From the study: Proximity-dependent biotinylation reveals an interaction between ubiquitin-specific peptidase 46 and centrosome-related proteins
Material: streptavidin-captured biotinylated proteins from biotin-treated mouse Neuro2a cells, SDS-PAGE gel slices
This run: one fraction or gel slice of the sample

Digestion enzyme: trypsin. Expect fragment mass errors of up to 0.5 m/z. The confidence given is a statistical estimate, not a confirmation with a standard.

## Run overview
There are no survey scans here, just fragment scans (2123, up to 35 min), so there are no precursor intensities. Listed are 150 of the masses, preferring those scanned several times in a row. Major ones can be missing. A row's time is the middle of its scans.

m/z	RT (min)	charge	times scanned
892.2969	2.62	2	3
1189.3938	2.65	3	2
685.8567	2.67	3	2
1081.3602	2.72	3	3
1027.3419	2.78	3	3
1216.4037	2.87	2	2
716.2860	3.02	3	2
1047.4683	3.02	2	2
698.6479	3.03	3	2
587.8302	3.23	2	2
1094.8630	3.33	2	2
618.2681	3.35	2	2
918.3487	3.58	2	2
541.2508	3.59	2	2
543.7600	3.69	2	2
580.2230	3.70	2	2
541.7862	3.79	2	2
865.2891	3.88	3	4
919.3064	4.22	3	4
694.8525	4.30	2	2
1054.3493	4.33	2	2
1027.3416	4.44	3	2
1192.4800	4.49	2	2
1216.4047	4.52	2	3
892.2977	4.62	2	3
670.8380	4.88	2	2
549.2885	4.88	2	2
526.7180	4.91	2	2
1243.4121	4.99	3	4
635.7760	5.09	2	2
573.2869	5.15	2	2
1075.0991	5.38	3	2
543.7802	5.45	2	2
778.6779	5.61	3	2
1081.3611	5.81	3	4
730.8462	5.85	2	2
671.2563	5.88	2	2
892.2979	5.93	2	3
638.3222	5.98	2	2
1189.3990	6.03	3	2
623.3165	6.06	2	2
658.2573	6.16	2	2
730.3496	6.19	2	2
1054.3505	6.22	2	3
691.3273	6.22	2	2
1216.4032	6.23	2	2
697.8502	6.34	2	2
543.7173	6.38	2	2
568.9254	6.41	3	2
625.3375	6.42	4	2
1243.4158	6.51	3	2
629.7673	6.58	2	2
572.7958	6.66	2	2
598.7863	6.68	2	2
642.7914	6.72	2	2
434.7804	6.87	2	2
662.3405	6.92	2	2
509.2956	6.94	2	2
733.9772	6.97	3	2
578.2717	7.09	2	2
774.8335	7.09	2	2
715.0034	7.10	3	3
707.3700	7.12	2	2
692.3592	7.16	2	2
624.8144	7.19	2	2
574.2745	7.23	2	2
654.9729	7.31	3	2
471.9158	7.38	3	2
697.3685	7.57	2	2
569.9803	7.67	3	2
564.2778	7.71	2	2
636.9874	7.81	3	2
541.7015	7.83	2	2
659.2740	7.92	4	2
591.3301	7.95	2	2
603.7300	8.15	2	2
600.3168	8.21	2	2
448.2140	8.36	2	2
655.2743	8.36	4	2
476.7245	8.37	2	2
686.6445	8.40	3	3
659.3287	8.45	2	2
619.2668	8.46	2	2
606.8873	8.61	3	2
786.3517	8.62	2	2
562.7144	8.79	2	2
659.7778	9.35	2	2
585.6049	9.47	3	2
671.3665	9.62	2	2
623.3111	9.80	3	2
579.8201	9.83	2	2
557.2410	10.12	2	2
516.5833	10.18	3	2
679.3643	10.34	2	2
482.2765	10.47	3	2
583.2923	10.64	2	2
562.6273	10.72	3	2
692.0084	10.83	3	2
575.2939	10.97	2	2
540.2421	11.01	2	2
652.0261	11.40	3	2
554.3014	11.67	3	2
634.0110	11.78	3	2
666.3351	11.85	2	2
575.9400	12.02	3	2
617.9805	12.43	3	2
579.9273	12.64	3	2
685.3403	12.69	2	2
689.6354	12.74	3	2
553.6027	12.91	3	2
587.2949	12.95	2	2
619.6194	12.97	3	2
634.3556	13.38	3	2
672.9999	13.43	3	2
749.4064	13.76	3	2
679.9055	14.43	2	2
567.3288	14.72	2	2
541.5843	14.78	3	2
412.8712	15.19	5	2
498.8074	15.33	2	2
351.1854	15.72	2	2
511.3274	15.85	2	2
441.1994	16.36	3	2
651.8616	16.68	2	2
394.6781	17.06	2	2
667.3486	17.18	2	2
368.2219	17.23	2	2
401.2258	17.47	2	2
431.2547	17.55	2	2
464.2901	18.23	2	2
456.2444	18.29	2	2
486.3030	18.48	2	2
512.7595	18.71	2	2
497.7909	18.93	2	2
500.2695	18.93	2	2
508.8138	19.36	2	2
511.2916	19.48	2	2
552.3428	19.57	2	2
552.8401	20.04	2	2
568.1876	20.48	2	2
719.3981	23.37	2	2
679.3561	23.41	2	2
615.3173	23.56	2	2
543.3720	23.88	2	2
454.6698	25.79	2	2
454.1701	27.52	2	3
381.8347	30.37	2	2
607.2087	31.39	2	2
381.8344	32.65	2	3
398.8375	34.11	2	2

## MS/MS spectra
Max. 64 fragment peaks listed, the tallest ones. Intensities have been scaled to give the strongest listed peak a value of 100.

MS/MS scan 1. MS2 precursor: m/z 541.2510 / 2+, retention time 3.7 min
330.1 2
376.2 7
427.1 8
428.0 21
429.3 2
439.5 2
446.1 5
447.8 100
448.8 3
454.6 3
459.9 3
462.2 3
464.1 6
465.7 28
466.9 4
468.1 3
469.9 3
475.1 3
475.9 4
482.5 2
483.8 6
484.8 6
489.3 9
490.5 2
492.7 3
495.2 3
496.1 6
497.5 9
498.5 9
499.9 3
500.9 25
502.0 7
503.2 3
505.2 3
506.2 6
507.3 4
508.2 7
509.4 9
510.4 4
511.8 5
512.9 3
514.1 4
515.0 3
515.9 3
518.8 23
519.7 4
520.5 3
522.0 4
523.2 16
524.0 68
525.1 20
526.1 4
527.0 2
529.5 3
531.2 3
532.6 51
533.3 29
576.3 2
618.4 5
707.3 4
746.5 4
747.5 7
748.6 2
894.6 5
Assignments:
y3 376.2
y4 489.3
y5 618.4
b4 464.1
b5-NH3 576.3
parent-H2O(2+) 532.6
y4 iso1 490.5
Proposed sequence: STM[+15.9949]QELNSR
Est. probability: 90%
Source protein: Keratin, type I cytoskeletal 9 (KRT9, P35527, Homo sapiens) (or a close relative), a common contaminant

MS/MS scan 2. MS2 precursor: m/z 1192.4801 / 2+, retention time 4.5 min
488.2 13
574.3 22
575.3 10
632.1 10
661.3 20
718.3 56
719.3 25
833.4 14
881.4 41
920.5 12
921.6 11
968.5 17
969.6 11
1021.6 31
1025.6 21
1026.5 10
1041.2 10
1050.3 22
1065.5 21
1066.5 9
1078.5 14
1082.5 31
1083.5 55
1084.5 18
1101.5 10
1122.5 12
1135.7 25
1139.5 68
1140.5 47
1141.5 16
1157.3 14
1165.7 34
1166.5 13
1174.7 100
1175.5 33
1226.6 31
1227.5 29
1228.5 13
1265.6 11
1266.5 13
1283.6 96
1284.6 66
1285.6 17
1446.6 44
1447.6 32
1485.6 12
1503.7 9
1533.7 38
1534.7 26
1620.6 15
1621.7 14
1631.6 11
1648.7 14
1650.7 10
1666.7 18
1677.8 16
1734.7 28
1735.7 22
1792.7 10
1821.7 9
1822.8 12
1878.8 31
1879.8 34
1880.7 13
Assignments:
y8 574.3
y9 661.3
y10 718.3
y11 881.4
y12 968.5
y13 1025.6
y14 1082.5
y15 1139.5
y16 1226.6
y17 1283.6
y18 1446.6
y19 1533.7
y20 1620.6
y21 1677.8
y22 1734.7
y23 1821.7
y24 1878.8
y25(2+) 1021.6
y26(2+) 1050.3
y27(2+) 1078.5
y29(2+) 1135.7
b14 1101.5
b20 1503.7
b21 1666.7
y14-NH3 1065.5
y15-NH3 1122.5
y17-H2O 1265.6
y17-NH3 1266.5
b7-H2O 488.2
b12-H2O 833.4
b13-H2O 920.5
b14-H2O 1083.5
b20-H2O 1485.6
b21-H2O 1648.7
b23-H2O 1792.7
y8 iso1 575.3
y10 iso1 719.3
y12 iso1 969.6
y13 iso1 1026.5
y14-NH3 iso1 1066.5
b14-H2O iso1 1084.5
y15 iso1 1140.5
y17 iso1 1284.6
y18 iso1 1447.6
y19 iso1 1534.7
y20 iso1 1621.7
y22 iso1 1735.7
y23 iso1 1822.8
y24 iso1 1879.8
Proposed sequence: GGGGGGYGSGGSSYGSGGGSYGSGGGGGGGR
Est. probability: 99%
Source protein: Keratin, type II cytoskeletal 1 (KRT1, P04264, Homo sapiens) (or a close relative), a common contaminant

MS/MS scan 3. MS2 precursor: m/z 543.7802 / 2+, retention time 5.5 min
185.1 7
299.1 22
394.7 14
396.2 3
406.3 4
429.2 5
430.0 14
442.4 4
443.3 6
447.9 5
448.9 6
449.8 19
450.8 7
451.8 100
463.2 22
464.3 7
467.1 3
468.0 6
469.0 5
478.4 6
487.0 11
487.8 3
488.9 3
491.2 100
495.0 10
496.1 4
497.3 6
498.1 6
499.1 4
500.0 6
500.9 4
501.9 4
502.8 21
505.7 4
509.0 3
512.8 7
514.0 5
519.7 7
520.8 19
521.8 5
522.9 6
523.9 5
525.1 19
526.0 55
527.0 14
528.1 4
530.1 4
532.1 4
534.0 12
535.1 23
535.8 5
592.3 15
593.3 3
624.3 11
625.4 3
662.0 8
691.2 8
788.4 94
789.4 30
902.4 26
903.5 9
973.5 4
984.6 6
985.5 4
Assignments:
y5 463.2
y6 592.3
y7 691.2
y8 788.4
y8(2+) 394.7
y9 902.4
y9(2+) 451.8
y10 973.5
b2 185.1
b3 299.1
b4 396.2
b6 624.3
y5 iso1 464.3
y6 iso1 593.3
b6 iso1 625.4
y8 iso1 789.4
y9 iso1 903.5
Proposed sequence: IANPVEGSSGR
Est. probability: 99%
Source protein: Poly(rC)-binding protein 1 (Pcbp1, P60335)

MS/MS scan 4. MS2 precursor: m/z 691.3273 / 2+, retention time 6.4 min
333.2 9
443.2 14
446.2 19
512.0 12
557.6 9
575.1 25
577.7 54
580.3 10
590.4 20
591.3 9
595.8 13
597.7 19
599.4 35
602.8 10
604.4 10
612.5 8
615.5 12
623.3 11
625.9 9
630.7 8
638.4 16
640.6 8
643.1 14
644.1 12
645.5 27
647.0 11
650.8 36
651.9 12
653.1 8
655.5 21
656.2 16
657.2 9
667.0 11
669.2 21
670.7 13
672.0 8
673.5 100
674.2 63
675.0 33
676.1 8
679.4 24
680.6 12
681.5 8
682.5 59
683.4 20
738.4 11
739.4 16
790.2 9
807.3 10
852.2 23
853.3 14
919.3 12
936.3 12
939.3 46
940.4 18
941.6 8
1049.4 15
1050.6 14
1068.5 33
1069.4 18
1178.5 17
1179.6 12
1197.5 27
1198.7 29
Assignments:
y3 333.2
y4 446.2
y5 575.1
y6 738.4
y7 852.2
y8 939.3
y9 1068.5
y10 1197.5
y10(2+) 599.4
b4 443.2
b7 807.3
b8 936.3
b9 1049.4
b10 1178.5
b7-NH3 790.2
b8-NH3 919.3
parent-H2O(2+) 682.5
y7 iso1 853.3
y8 iso1 940.4
y9 iso1 1069.4
b10 iso1 1179.6
Proposed sequence: ALEESNYELEGK
Est. probability: 99%
Source protein: Keratin, type I cytoskeletal 10 (KRT10, P13645, Homo sapiens) (or a close relative), a common contaminant

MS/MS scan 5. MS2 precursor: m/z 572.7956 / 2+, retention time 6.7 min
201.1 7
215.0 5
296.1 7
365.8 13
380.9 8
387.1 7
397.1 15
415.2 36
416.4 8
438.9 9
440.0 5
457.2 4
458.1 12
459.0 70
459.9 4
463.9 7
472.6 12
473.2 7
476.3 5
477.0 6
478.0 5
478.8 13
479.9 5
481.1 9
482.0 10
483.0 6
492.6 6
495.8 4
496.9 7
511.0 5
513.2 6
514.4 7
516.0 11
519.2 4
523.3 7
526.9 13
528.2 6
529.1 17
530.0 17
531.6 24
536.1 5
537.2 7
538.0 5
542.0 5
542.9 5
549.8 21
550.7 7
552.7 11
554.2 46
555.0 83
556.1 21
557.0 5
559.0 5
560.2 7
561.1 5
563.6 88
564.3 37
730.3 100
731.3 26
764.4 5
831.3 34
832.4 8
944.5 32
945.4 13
Assignments:
y6 730.3
y6(2+) 365.8
y7 831.3
y8 944.5
y8(2+) 472.6
y9(2+) 523.3
b2 201.1
b4 415.2
b3-H2O 296.1
b4-H2O 397.1
a4 387.1
parent-H2O(2+) 563.6
y6 iso1 731.3
y7 iso1 832.4
y8 iso1 945.4
Proposed sequence: VTLTPEEEAR
Est. probability: 90%
Source protein: L-lactate dehydrogenase A chain (Ldha, P06151)

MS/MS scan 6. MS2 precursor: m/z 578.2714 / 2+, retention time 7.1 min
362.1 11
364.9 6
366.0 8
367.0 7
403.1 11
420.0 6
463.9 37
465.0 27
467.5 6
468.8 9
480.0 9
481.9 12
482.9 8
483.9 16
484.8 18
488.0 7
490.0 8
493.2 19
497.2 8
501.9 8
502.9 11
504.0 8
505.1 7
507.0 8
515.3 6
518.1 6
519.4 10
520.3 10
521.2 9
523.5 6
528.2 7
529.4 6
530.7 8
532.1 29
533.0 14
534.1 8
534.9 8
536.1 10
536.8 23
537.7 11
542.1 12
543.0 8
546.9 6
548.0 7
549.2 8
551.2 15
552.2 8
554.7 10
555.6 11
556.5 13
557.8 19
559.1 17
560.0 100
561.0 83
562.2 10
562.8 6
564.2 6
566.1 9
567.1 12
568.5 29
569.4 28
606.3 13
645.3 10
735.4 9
Assignments:
y3 362.1
y4 493.2
y5 606.3
y6 735.4
b3-H2O 403.1
b4-H2O 532.1
b5-H2O 645.3
Proposed sequence: EYQELMNTK
Est. probability: 90%
Source protein: Keratin, type II cytoskeletal 5 (Krt5, Q922U2) (or a close relative), a common contaminant

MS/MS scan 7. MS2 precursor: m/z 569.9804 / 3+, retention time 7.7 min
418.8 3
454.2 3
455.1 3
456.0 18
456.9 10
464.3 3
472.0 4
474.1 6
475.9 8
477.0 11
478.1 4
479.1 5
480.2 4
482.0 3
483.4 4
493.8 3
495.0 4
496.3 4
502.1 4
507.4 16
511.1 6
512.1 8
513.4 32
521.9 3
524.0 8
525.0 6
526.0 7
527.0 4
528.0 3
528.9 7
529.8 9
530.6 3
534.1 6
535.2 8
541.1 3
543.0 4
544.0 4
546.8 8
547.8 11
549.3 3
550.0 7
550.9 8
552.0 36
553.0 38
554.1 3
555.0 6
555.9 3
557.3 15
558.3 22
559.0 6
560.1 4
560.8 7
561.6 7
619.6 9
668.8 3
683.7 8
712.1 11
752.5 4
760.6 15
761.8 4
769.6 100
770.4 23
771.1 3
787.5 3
Assignments:
y5 557.3
y7 787.5
y12(2+) 619.6
y13(3+) 456.0
y14(2+) 712.1
y15(2+) 769.6
y15(3+) 513.4
y15-H2O(2+) 760.6
Proposed sequence: GLN[+0.9840]GQKPPGATEPITVK
Est. probability: 55%
Also possible: GLNGQ[+0.9840]KPPGATEPITVK, probability 15%
The doubt is over which residue is modified.
Source protein: ELAV-like protein 2 (Elavl2, Q60899), if the peptide is right

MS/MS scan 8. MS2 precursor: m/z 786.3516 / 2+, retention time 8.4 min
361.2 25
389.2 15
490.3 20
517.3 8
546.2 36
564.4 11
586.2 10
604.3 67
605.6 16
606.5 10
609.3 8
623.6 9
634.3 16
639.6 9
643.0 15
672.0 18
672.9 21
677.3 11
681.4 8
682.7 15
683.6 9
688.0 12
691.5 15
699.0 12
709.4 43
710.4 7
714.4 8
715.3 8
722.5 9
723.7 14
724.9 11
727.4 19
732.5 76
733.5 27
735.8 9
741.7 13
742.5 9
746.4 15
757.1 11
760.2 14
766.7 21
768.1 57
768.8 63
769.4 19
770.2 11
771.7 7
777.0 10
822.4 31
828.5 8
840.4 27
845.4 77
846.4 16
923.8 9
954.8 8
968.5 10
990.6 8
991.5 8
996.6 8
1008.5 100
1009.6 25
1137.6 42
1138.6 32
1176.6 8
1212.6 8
Assignments:
y3 361.2
y4 490.3
y5 604.3
y6 732.5
y7 845.4
y8 1008.5
y9 1137.6
y10(2+) 643.0
b5 564.4
b6 727.4
b7 840.4
b8 968.5
y6-H2O 714.4
y6-NH3 715.3
y8-H2O 990.6
y8-NH3 991.5
b5-H2O 546.2
b6-H2O 709.4
b7-H2O 822.4
b6-H2O iso1 710.4
y6 iso1 733.5
y7 iso1 846.4
y8 iso1 1009.6
y9 iso1 1138.6
Proposed sequence: EASFEYLQNEGER
Est. probability: 99%
Source protein: Acetyl-CoA carboxylase 1 (Acaca, Q5SWU9) (or a close relative)

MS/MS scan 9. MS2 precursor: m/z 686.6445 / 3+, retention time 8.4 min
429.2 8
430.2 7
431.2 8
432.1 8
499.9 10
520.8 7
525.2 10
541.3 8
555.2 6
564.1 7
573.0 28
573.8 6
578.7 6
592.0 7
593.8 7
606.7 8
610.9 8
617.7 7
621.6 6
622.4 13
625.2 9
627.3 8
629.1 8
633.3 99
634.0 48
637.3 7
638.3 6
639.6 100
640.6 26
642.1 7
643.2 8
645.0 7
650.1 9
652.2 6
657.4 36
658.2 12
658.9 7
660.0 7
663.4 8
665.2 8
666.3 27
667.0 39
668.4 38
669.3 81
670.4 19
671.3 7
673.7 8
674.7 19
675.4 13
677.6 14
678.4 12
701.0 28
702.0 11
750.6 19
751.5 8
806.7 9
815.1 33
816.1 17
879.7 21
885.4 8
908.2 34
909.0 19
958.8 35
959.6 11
Assignments:
y8 885.4
y9(2+) 499.9
y12(2+) 657.4
y13(2+) 701.0
y14(2+) 750.6
y15(2+) 815.1
y16(2+) 879.7
y17(2+) 908.2
y18(2+) 958.8
y18(3+) 639.6
b6-H2O 541.3
Proposed sequence: AATGEEVSAEDLGGADLHC[+57.0215]R
Est. probability: 99%
Source protein: Methylcrotonoyl-CoA carboxylase beta chain, mitochondrial (Mccc2, Q3ULD5)

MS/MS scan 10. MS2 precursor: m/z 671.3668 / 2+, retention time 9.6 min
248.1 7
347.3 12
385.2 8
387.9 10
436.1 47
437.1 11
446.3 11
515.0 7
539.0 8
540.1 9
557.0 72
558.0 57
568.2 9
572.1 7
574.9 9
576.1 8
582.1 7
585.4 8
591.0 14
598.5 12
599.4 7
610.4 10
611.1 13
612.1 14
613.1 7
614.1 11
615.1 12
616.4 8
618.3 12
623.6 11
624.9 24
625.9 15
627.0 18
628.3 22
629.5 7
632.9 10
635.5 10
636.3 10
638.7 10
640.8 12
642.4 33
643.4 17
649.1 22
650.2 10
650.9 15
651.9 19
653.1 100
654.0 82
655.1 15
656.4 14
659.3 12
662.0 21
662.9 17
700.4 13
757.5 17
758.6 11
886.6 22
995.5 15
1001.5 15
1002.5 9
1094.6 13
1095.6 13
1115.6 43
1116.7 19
Assignments:
y2 248.1
y3 347.3
y4 446.3
y6 642.4
y7 757.5
y8 886.6
y9 1001.5
y10 1115.6
y11(2+) 615.1
b5 585.4
b6 700.4
b9 995.5
b10 1094.6
b5-NH3 568.2
y6 iso1 643.4
y9 iso1 1002.5
y10 iso1 1116.7
Proposed sequence: LLNDEDPVVVTK
Est. probability: 99%
Source protein: Junction plakoglobin (Jup, Q02257)

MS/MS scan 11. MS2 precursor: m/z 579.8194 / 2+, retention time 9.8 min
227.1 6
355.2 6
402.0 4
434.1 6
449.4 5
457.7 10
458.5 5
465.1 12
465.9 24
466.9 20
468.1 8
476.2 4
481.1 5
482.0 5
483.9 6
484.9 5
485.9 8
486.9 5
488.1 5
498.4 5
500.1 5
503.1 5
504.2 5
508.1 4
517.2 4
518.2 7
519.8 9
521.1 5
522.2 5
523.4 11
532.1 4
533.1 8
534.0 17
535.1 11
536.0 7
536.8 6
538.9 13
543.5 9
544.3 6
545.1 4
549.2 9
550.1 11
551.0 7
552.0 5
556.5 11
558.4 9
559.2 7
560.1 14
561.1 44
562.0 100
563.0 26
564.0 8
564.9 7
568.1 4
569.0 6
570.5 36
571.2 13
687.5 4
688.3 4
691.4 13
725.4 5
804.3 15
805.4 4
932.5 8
Assignments:
y3 434.1
y5 691.4
y6 804.3
y7 932.5
y8(2+) 523.4
b2 227.1
b3 355.2
b4 468.1
b6 725.4
parent-H2O(2+) 570.5
y6 iso1 805.4
Proposed sequence: LLQLQEQMR
Est. probability: 99%
Source protein: Desmoplakin (Dsp, E9Q557)

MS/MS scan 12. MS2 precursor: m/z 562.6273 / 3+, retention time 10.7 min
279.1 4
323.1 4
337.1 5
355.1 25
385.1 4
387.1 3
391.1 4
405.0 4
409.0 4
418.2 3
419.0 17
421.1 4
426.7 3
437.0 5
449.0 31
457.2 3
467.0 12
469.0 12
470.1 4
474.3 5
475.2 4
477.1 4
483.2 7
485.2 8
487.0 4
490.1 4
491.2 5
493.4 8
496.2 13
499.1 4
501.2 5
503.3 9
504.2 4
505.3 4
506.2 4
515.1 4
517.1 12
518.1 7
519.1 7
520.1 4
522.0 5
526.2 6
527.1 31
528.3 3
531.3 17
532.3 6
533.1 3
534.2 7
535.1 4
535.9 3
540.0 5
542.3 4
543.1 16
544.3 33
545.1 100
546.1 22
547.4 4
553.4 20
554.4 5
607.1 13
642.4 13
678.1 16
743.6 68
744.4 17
Assignments:
y9(2+) 493.4
y12(2+) 607.1
y13(2+) 642.4
y14(2+) 678.1
y15(2+) 743.6
y15(3+) 496.2
b5 474.3
b6 545.1
b10(2+) 449.0
y5-NH3 544.3
y10(2+) or y5-H2O 543.1
b6 iso1 546.1
Proposed sequence: SIMAAAGVPVVEGYHGK
Est. probability: 98%
Source protein: Methylcrotonoyl-CoA carboxylase subunit alpha, mitochondrial (Mccc1, Q99MR8)

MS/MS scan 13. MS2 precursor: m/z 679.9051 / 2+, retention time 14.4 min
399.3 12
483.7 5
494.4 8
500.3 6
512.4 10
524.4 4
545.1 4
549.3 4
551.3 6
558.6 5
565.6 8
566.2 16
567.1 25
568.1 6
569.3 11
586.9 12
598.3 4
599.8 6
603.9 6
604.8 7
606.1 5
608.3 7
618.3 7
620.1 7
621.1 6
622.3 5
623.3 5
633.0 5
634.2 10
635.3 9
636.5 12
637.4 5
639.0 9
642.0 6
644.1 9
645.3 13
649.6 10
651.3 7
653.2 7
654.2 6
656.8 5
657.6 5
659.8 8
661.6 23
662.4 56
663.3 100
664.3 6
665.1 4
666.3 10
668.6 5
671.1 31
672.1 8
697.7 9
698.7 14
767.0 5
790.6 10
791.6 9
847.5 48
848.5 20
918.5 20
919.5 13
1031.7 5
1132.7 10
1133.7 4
Assignments:
y7 790.6
y8 847.5
y9 918.5
y10 1031.7
y11 1132.7
y11(2+) 567.1
b5 512.4
b6 569.3
b7 666.3
b5-H2O 494.4
parent-H2O(2+) 671.1
y8 iso1 848.5
y9 iso1 919.5
y11 iso1 1133.7
Proposed sequence: IITLAGPTNAIFK
Est. probability: 99%
Source protein: Poly(rC)-binding protein 2 (Pcbp2, Q61990)

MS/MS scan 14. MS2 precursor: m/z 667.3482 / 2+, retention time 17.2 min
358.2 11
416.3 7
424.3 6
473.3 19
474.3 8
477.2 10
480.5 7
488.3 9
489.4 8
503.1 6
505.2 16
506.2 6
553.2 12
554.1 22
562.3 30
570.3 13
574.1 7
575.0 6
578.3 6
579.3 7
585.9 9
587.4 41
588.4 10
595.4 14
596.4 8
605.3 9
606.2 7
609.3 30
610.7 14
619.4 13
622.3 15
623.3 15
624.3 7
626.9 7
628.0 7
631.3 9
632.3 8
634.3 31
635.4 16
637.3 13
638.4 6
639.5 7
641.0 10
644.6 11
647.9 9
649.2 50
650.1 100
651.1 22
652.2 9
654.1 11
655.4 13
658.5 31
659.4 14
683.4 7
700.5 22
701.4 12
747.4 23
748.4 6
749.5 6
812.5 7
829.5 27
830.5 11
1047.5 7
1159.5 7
Assignments:
y3 416.3
y4 473.3
y5 587.4
y6 700.5
y7 829.5
y9(2+) 562.3
b3 358.2
b4 505.2
b5 634.3
b6 747.4
b10 1159.5
y6-NH3 683.4
y7-NH3 812.5
b4-NH3 488.3
a4 477.2
parent-H2O(2+) 658.5
y4 iso1 474.3
b4 iso1 506.2
y5 iso1 588.4
b5 iso1 635.4
y6 iso1 701.4
b6 iso1 748.4
y7 iso1 830.5
Proposed sequence: [-17.0265]-QVFFELNGQLR
Est. probability: 99%
Source protein: Pyruvate carboxylase, mitochondrial (Pc, Q05920)

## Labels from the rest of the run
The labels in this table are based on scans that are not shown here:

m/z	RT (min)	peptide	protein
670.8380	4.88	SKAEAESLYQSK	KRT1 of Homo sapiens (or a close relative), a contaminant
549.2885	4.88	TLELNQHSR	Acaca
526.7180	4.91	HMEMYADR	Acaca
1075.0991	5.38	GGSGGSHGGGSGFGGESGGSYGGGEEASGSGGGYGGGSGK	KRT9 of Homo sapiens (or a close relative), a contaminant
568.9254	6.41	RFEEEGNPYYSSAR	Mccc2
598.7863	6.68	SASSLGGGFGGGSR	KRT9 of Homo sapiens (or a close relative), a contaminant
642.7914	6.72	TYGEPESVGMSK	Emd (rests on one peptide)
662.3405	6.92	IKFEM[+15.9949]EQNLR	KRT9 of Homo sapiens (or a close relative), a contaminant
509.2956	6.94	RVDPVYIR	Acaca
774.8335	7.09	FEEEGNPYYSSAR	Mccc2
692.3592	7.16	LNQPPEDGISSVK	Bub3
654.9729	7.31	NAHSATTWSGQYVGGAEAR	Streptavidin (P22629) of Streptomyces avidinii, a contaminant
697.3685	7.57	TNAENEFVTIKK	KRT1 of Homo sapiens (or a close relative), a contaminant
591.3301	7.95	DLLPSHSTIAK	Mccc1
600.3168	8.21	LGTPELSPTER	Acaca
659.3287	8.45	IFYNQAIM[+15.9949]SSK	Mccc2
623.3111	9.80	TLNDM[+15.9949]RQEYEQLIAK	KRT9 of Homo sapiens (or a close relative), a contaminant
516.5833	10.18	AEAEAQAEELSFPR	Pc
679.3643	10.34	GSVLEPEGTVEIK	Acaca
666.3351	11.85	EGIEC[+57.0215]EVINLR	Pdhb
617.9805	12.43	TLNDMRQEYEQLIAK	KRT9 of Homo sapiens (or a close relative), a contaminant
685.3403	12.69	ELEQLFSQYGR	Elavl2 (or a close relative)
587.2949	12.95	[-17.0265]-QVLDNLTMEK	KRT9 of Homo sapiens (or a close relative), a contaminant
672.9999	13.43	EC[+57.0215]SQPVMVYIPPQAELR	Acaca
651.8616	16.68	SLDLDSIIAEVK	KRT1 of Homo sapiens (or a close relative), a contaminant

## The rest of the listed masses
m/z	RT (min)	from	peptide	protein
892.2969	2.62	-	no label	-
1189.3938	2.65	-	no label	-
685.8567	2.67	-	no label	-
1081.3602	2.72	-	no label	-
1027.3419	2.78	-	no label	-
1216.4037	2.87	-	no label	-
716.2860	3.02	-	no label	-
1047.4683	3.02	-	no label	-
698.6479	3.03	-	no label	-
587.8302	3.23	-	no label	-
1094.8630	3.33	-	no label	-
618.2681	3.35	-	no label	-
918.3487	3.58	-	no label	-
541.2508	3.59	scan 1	STM[+15.9949]QELNSR	KRT9 of Homo sapiens (or a close relative), a contaminant
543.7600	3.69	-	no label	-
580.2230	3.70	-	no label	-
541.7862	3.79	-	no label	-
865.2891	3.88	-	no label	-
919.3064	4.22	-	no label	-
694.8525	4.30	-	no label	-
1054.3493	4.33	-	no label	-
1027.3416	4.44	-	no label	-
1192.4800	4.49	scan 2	GGGGGGYGSGGSSYGSGGGSYGSGGGGGGGR	KRT1 of Homo sapiens (or a close relative), a contaminant
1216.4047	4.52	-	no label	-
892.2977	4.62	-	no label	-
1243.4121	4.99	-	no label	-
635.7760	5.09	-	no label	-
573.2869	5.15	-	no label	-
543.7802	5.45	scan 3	IANPVEGSSGR	Pcbp1
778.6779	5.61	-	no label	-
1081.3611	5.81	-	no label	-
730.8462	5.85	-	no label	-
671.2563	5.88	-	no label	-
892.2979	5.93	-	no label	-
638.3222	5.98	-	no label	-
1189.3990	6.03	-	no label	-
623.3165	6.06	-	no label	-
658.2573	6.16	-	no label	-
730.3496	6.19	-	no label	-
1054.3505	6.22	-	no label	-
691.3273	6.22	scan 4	ALEESNYELEGK	KRT10 of Homo sapiens (or a close relative), a contaminant
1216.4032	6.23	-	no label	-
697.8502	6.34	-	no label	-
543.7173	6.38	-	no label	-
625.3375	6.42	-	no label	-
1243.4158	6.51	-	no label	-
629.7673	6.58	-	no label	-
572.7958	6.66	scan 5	VTLTPEEEAR	Ldha
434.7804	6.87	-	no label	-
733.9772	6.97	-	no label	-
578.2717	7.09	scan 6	EYQELMNTK	Krt5 (or a close relative), a contaminant
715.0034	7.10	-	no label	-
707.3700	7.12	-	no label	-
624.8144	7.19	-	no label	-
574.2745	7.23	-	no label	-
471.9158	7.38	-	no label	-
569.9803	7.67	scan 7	GLN[+0.9840]GQKPPGATEPITVK (uncertain)	Elavl2, if the peptide is right
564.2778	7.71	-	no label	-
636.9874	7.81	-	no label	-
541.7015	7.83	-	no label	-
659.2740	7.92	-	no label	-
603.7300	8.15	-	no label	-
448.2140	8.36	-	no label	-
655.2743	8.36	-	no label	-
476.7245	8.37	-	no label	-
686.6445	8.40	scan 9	AATGEEVSAEDLGGADLHC[+57.0215]R	Mccc2
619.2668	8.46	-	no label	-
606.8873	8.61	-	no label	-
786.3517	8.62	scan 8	EASFEYLQNEGER	Acaca (or a close relative)
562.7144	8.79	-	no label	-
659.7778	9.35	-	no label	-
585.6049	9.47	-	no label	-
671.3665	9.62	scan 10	LLNDEDPVVVTK	Jup
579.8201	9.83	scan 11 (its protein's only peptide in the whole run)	LLQLQEQMR	Dsp (rests on one peptide)
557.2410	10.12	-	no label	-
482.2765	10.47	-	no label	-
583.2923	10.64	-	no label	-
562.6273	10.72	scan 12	SIMAAAGVPVVEGYHGK	Mccc1
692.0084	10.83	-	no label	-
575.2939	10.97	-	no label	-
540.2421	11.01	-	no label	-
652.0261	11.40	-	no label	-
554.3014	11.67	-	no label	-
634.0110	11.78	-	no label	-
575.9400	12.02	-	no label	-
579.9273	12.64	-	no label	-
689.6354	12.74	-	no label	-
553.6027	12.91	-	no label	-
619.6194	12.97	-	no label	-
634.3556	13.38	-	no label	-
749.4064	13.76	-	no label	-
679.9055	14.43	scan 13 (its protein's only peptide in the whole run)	IITLAGPTNAIFK	Pcbp2 (rests on one peptide)
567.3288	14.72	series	likely an ethoxylated polymer, in a series 44.026 Da apart in neutral mass	-
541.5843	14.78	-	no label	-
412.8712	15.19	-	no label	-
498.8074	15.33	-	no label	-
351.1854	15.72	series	likely an ethoxylated polymer, in a series 44.026 Da apart in neutral mass	-
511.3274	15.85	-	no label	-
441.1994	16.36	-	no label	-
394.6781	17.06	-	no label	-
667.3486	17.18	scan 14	[-17.0265]-QVFFELNGQLR	Pc
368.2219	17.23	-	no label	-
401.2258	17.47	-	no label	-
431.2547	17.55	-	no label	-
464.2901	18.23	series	likely an ethoxylated polymer, in a series 44.026 Da apart in neutral mass	-
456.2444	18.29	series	likely an ethoxylated polymer, in a series 44.026 Da apart in neutral mass	-
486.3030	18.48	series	likely an ethoxylated polymer, in a series 44.026 Da apart in neutral mass	-
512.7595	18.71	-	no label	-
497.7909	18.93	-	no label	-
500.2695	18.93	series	likely an ethoxylated polymer, in a series 44.026 Da apart in neutral mass	-
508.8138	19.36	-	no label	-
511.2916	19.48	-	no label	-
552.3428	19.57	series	likely an ethoxylated polymer, in a series 44.026 Da apart in neutral mass	-
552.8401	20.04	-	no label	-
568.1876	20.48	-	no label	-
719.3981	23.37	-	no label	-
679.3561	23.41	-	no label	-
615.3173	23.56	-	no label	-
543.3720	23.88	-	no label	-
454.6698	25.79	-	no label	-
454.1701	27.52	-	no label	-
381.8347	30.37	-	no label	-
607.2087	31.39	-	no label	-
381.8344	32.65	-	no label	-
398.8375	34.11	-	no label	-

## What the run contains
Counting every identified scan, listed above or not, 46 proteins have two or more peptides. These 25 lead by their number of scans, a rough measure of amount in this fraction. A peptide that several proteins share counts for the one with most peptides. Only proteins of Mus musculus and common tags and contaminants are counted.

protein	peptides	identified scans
Keratin, type II cytoskeletal 1 (KRT1, P04264, Homo sapiens), a common contaminant	40	58
Acetyl-CoA carboxylase 1 (Acaca, Q5SWU9)	30	39
Keratin, type I cytoskeletal 9 (KRT9, P35527, Homo sapiens), a common contaminant	22	39
Keratin, type I cytoskeletal 10 (KRT10, P13645, Homo sapiens), a common contaminant	19	25
Pyruvate carboxylase, mitochondrial (Pc, Q05920)	16	20
Methylcrotonoyl-CoA carboxylase subunit alpha, mitochondrial (Mccc1, Q99MR8)	14	16
Transcription elongation factor A protein 1 (Tcea1, P10711)	12	15
Keratin, type II cytoskeletal 2 epidermal (KRT2, P35908, Homo sapiens), a common contaminant	12	14
Hornerin (HRNR, Q86YZ3, Homo sapiens), a common contaminant	11	14
Propionyl-CoA carboxylase beta chain, mitochondrial (Pccb, Q99MN9)	10	13
Methylcrotonoyl-CoA carboxylase beta chain, mitochondrial (Mccc2, Q3ULD5)	9	13
Trypsin (P00761, Sus scrofa), a common contaminant	2	13
ELAV-like protein 2 (Elavl2, Q60899)	11	12
Poly(rC)-binding protein 1 (Pcbp1, P60335)	8	10
Propionyl-CoA carboxylase alpha chain, mitochondrial (Pcca, Q91ZA3)	8	9
Keratin, type II cytoskeletal 5 (KRT5, P13647, Homo sapiens), a common contaminant	6	7
Pyruvate dehydrogenase E1 component subunit beta, mitochondrial (Pdhb, Q9D051)	6	6
Keratin, type I cytoskeletal 14 (KRT14, P02533, Homo sapiens), a common contaminant	6	6
Junction plakoglobin (Jup, Q02257)	4	5
Glyceraldehyde-3-phosphate dehydrogenase (Gapdh, P16858)	4	5
Large ribosomal subunit protein uL10 (Rplp0, P14869)	4	5
Lipoamide acyltransferase component of branched-chain alpha-keto acid dehydrogenase complex, mitochondrial (Dbt, P53395)	4	4
Streptavidin (P22629, Streptomyces avidinii), a common contaminant	2	4
E3 ubiquitin-protein ligase RING2 (Rnf2, Q9CQJ4)	3	3
Small ribosomal subunit protein eS25 (Rps25, P62852)	3	3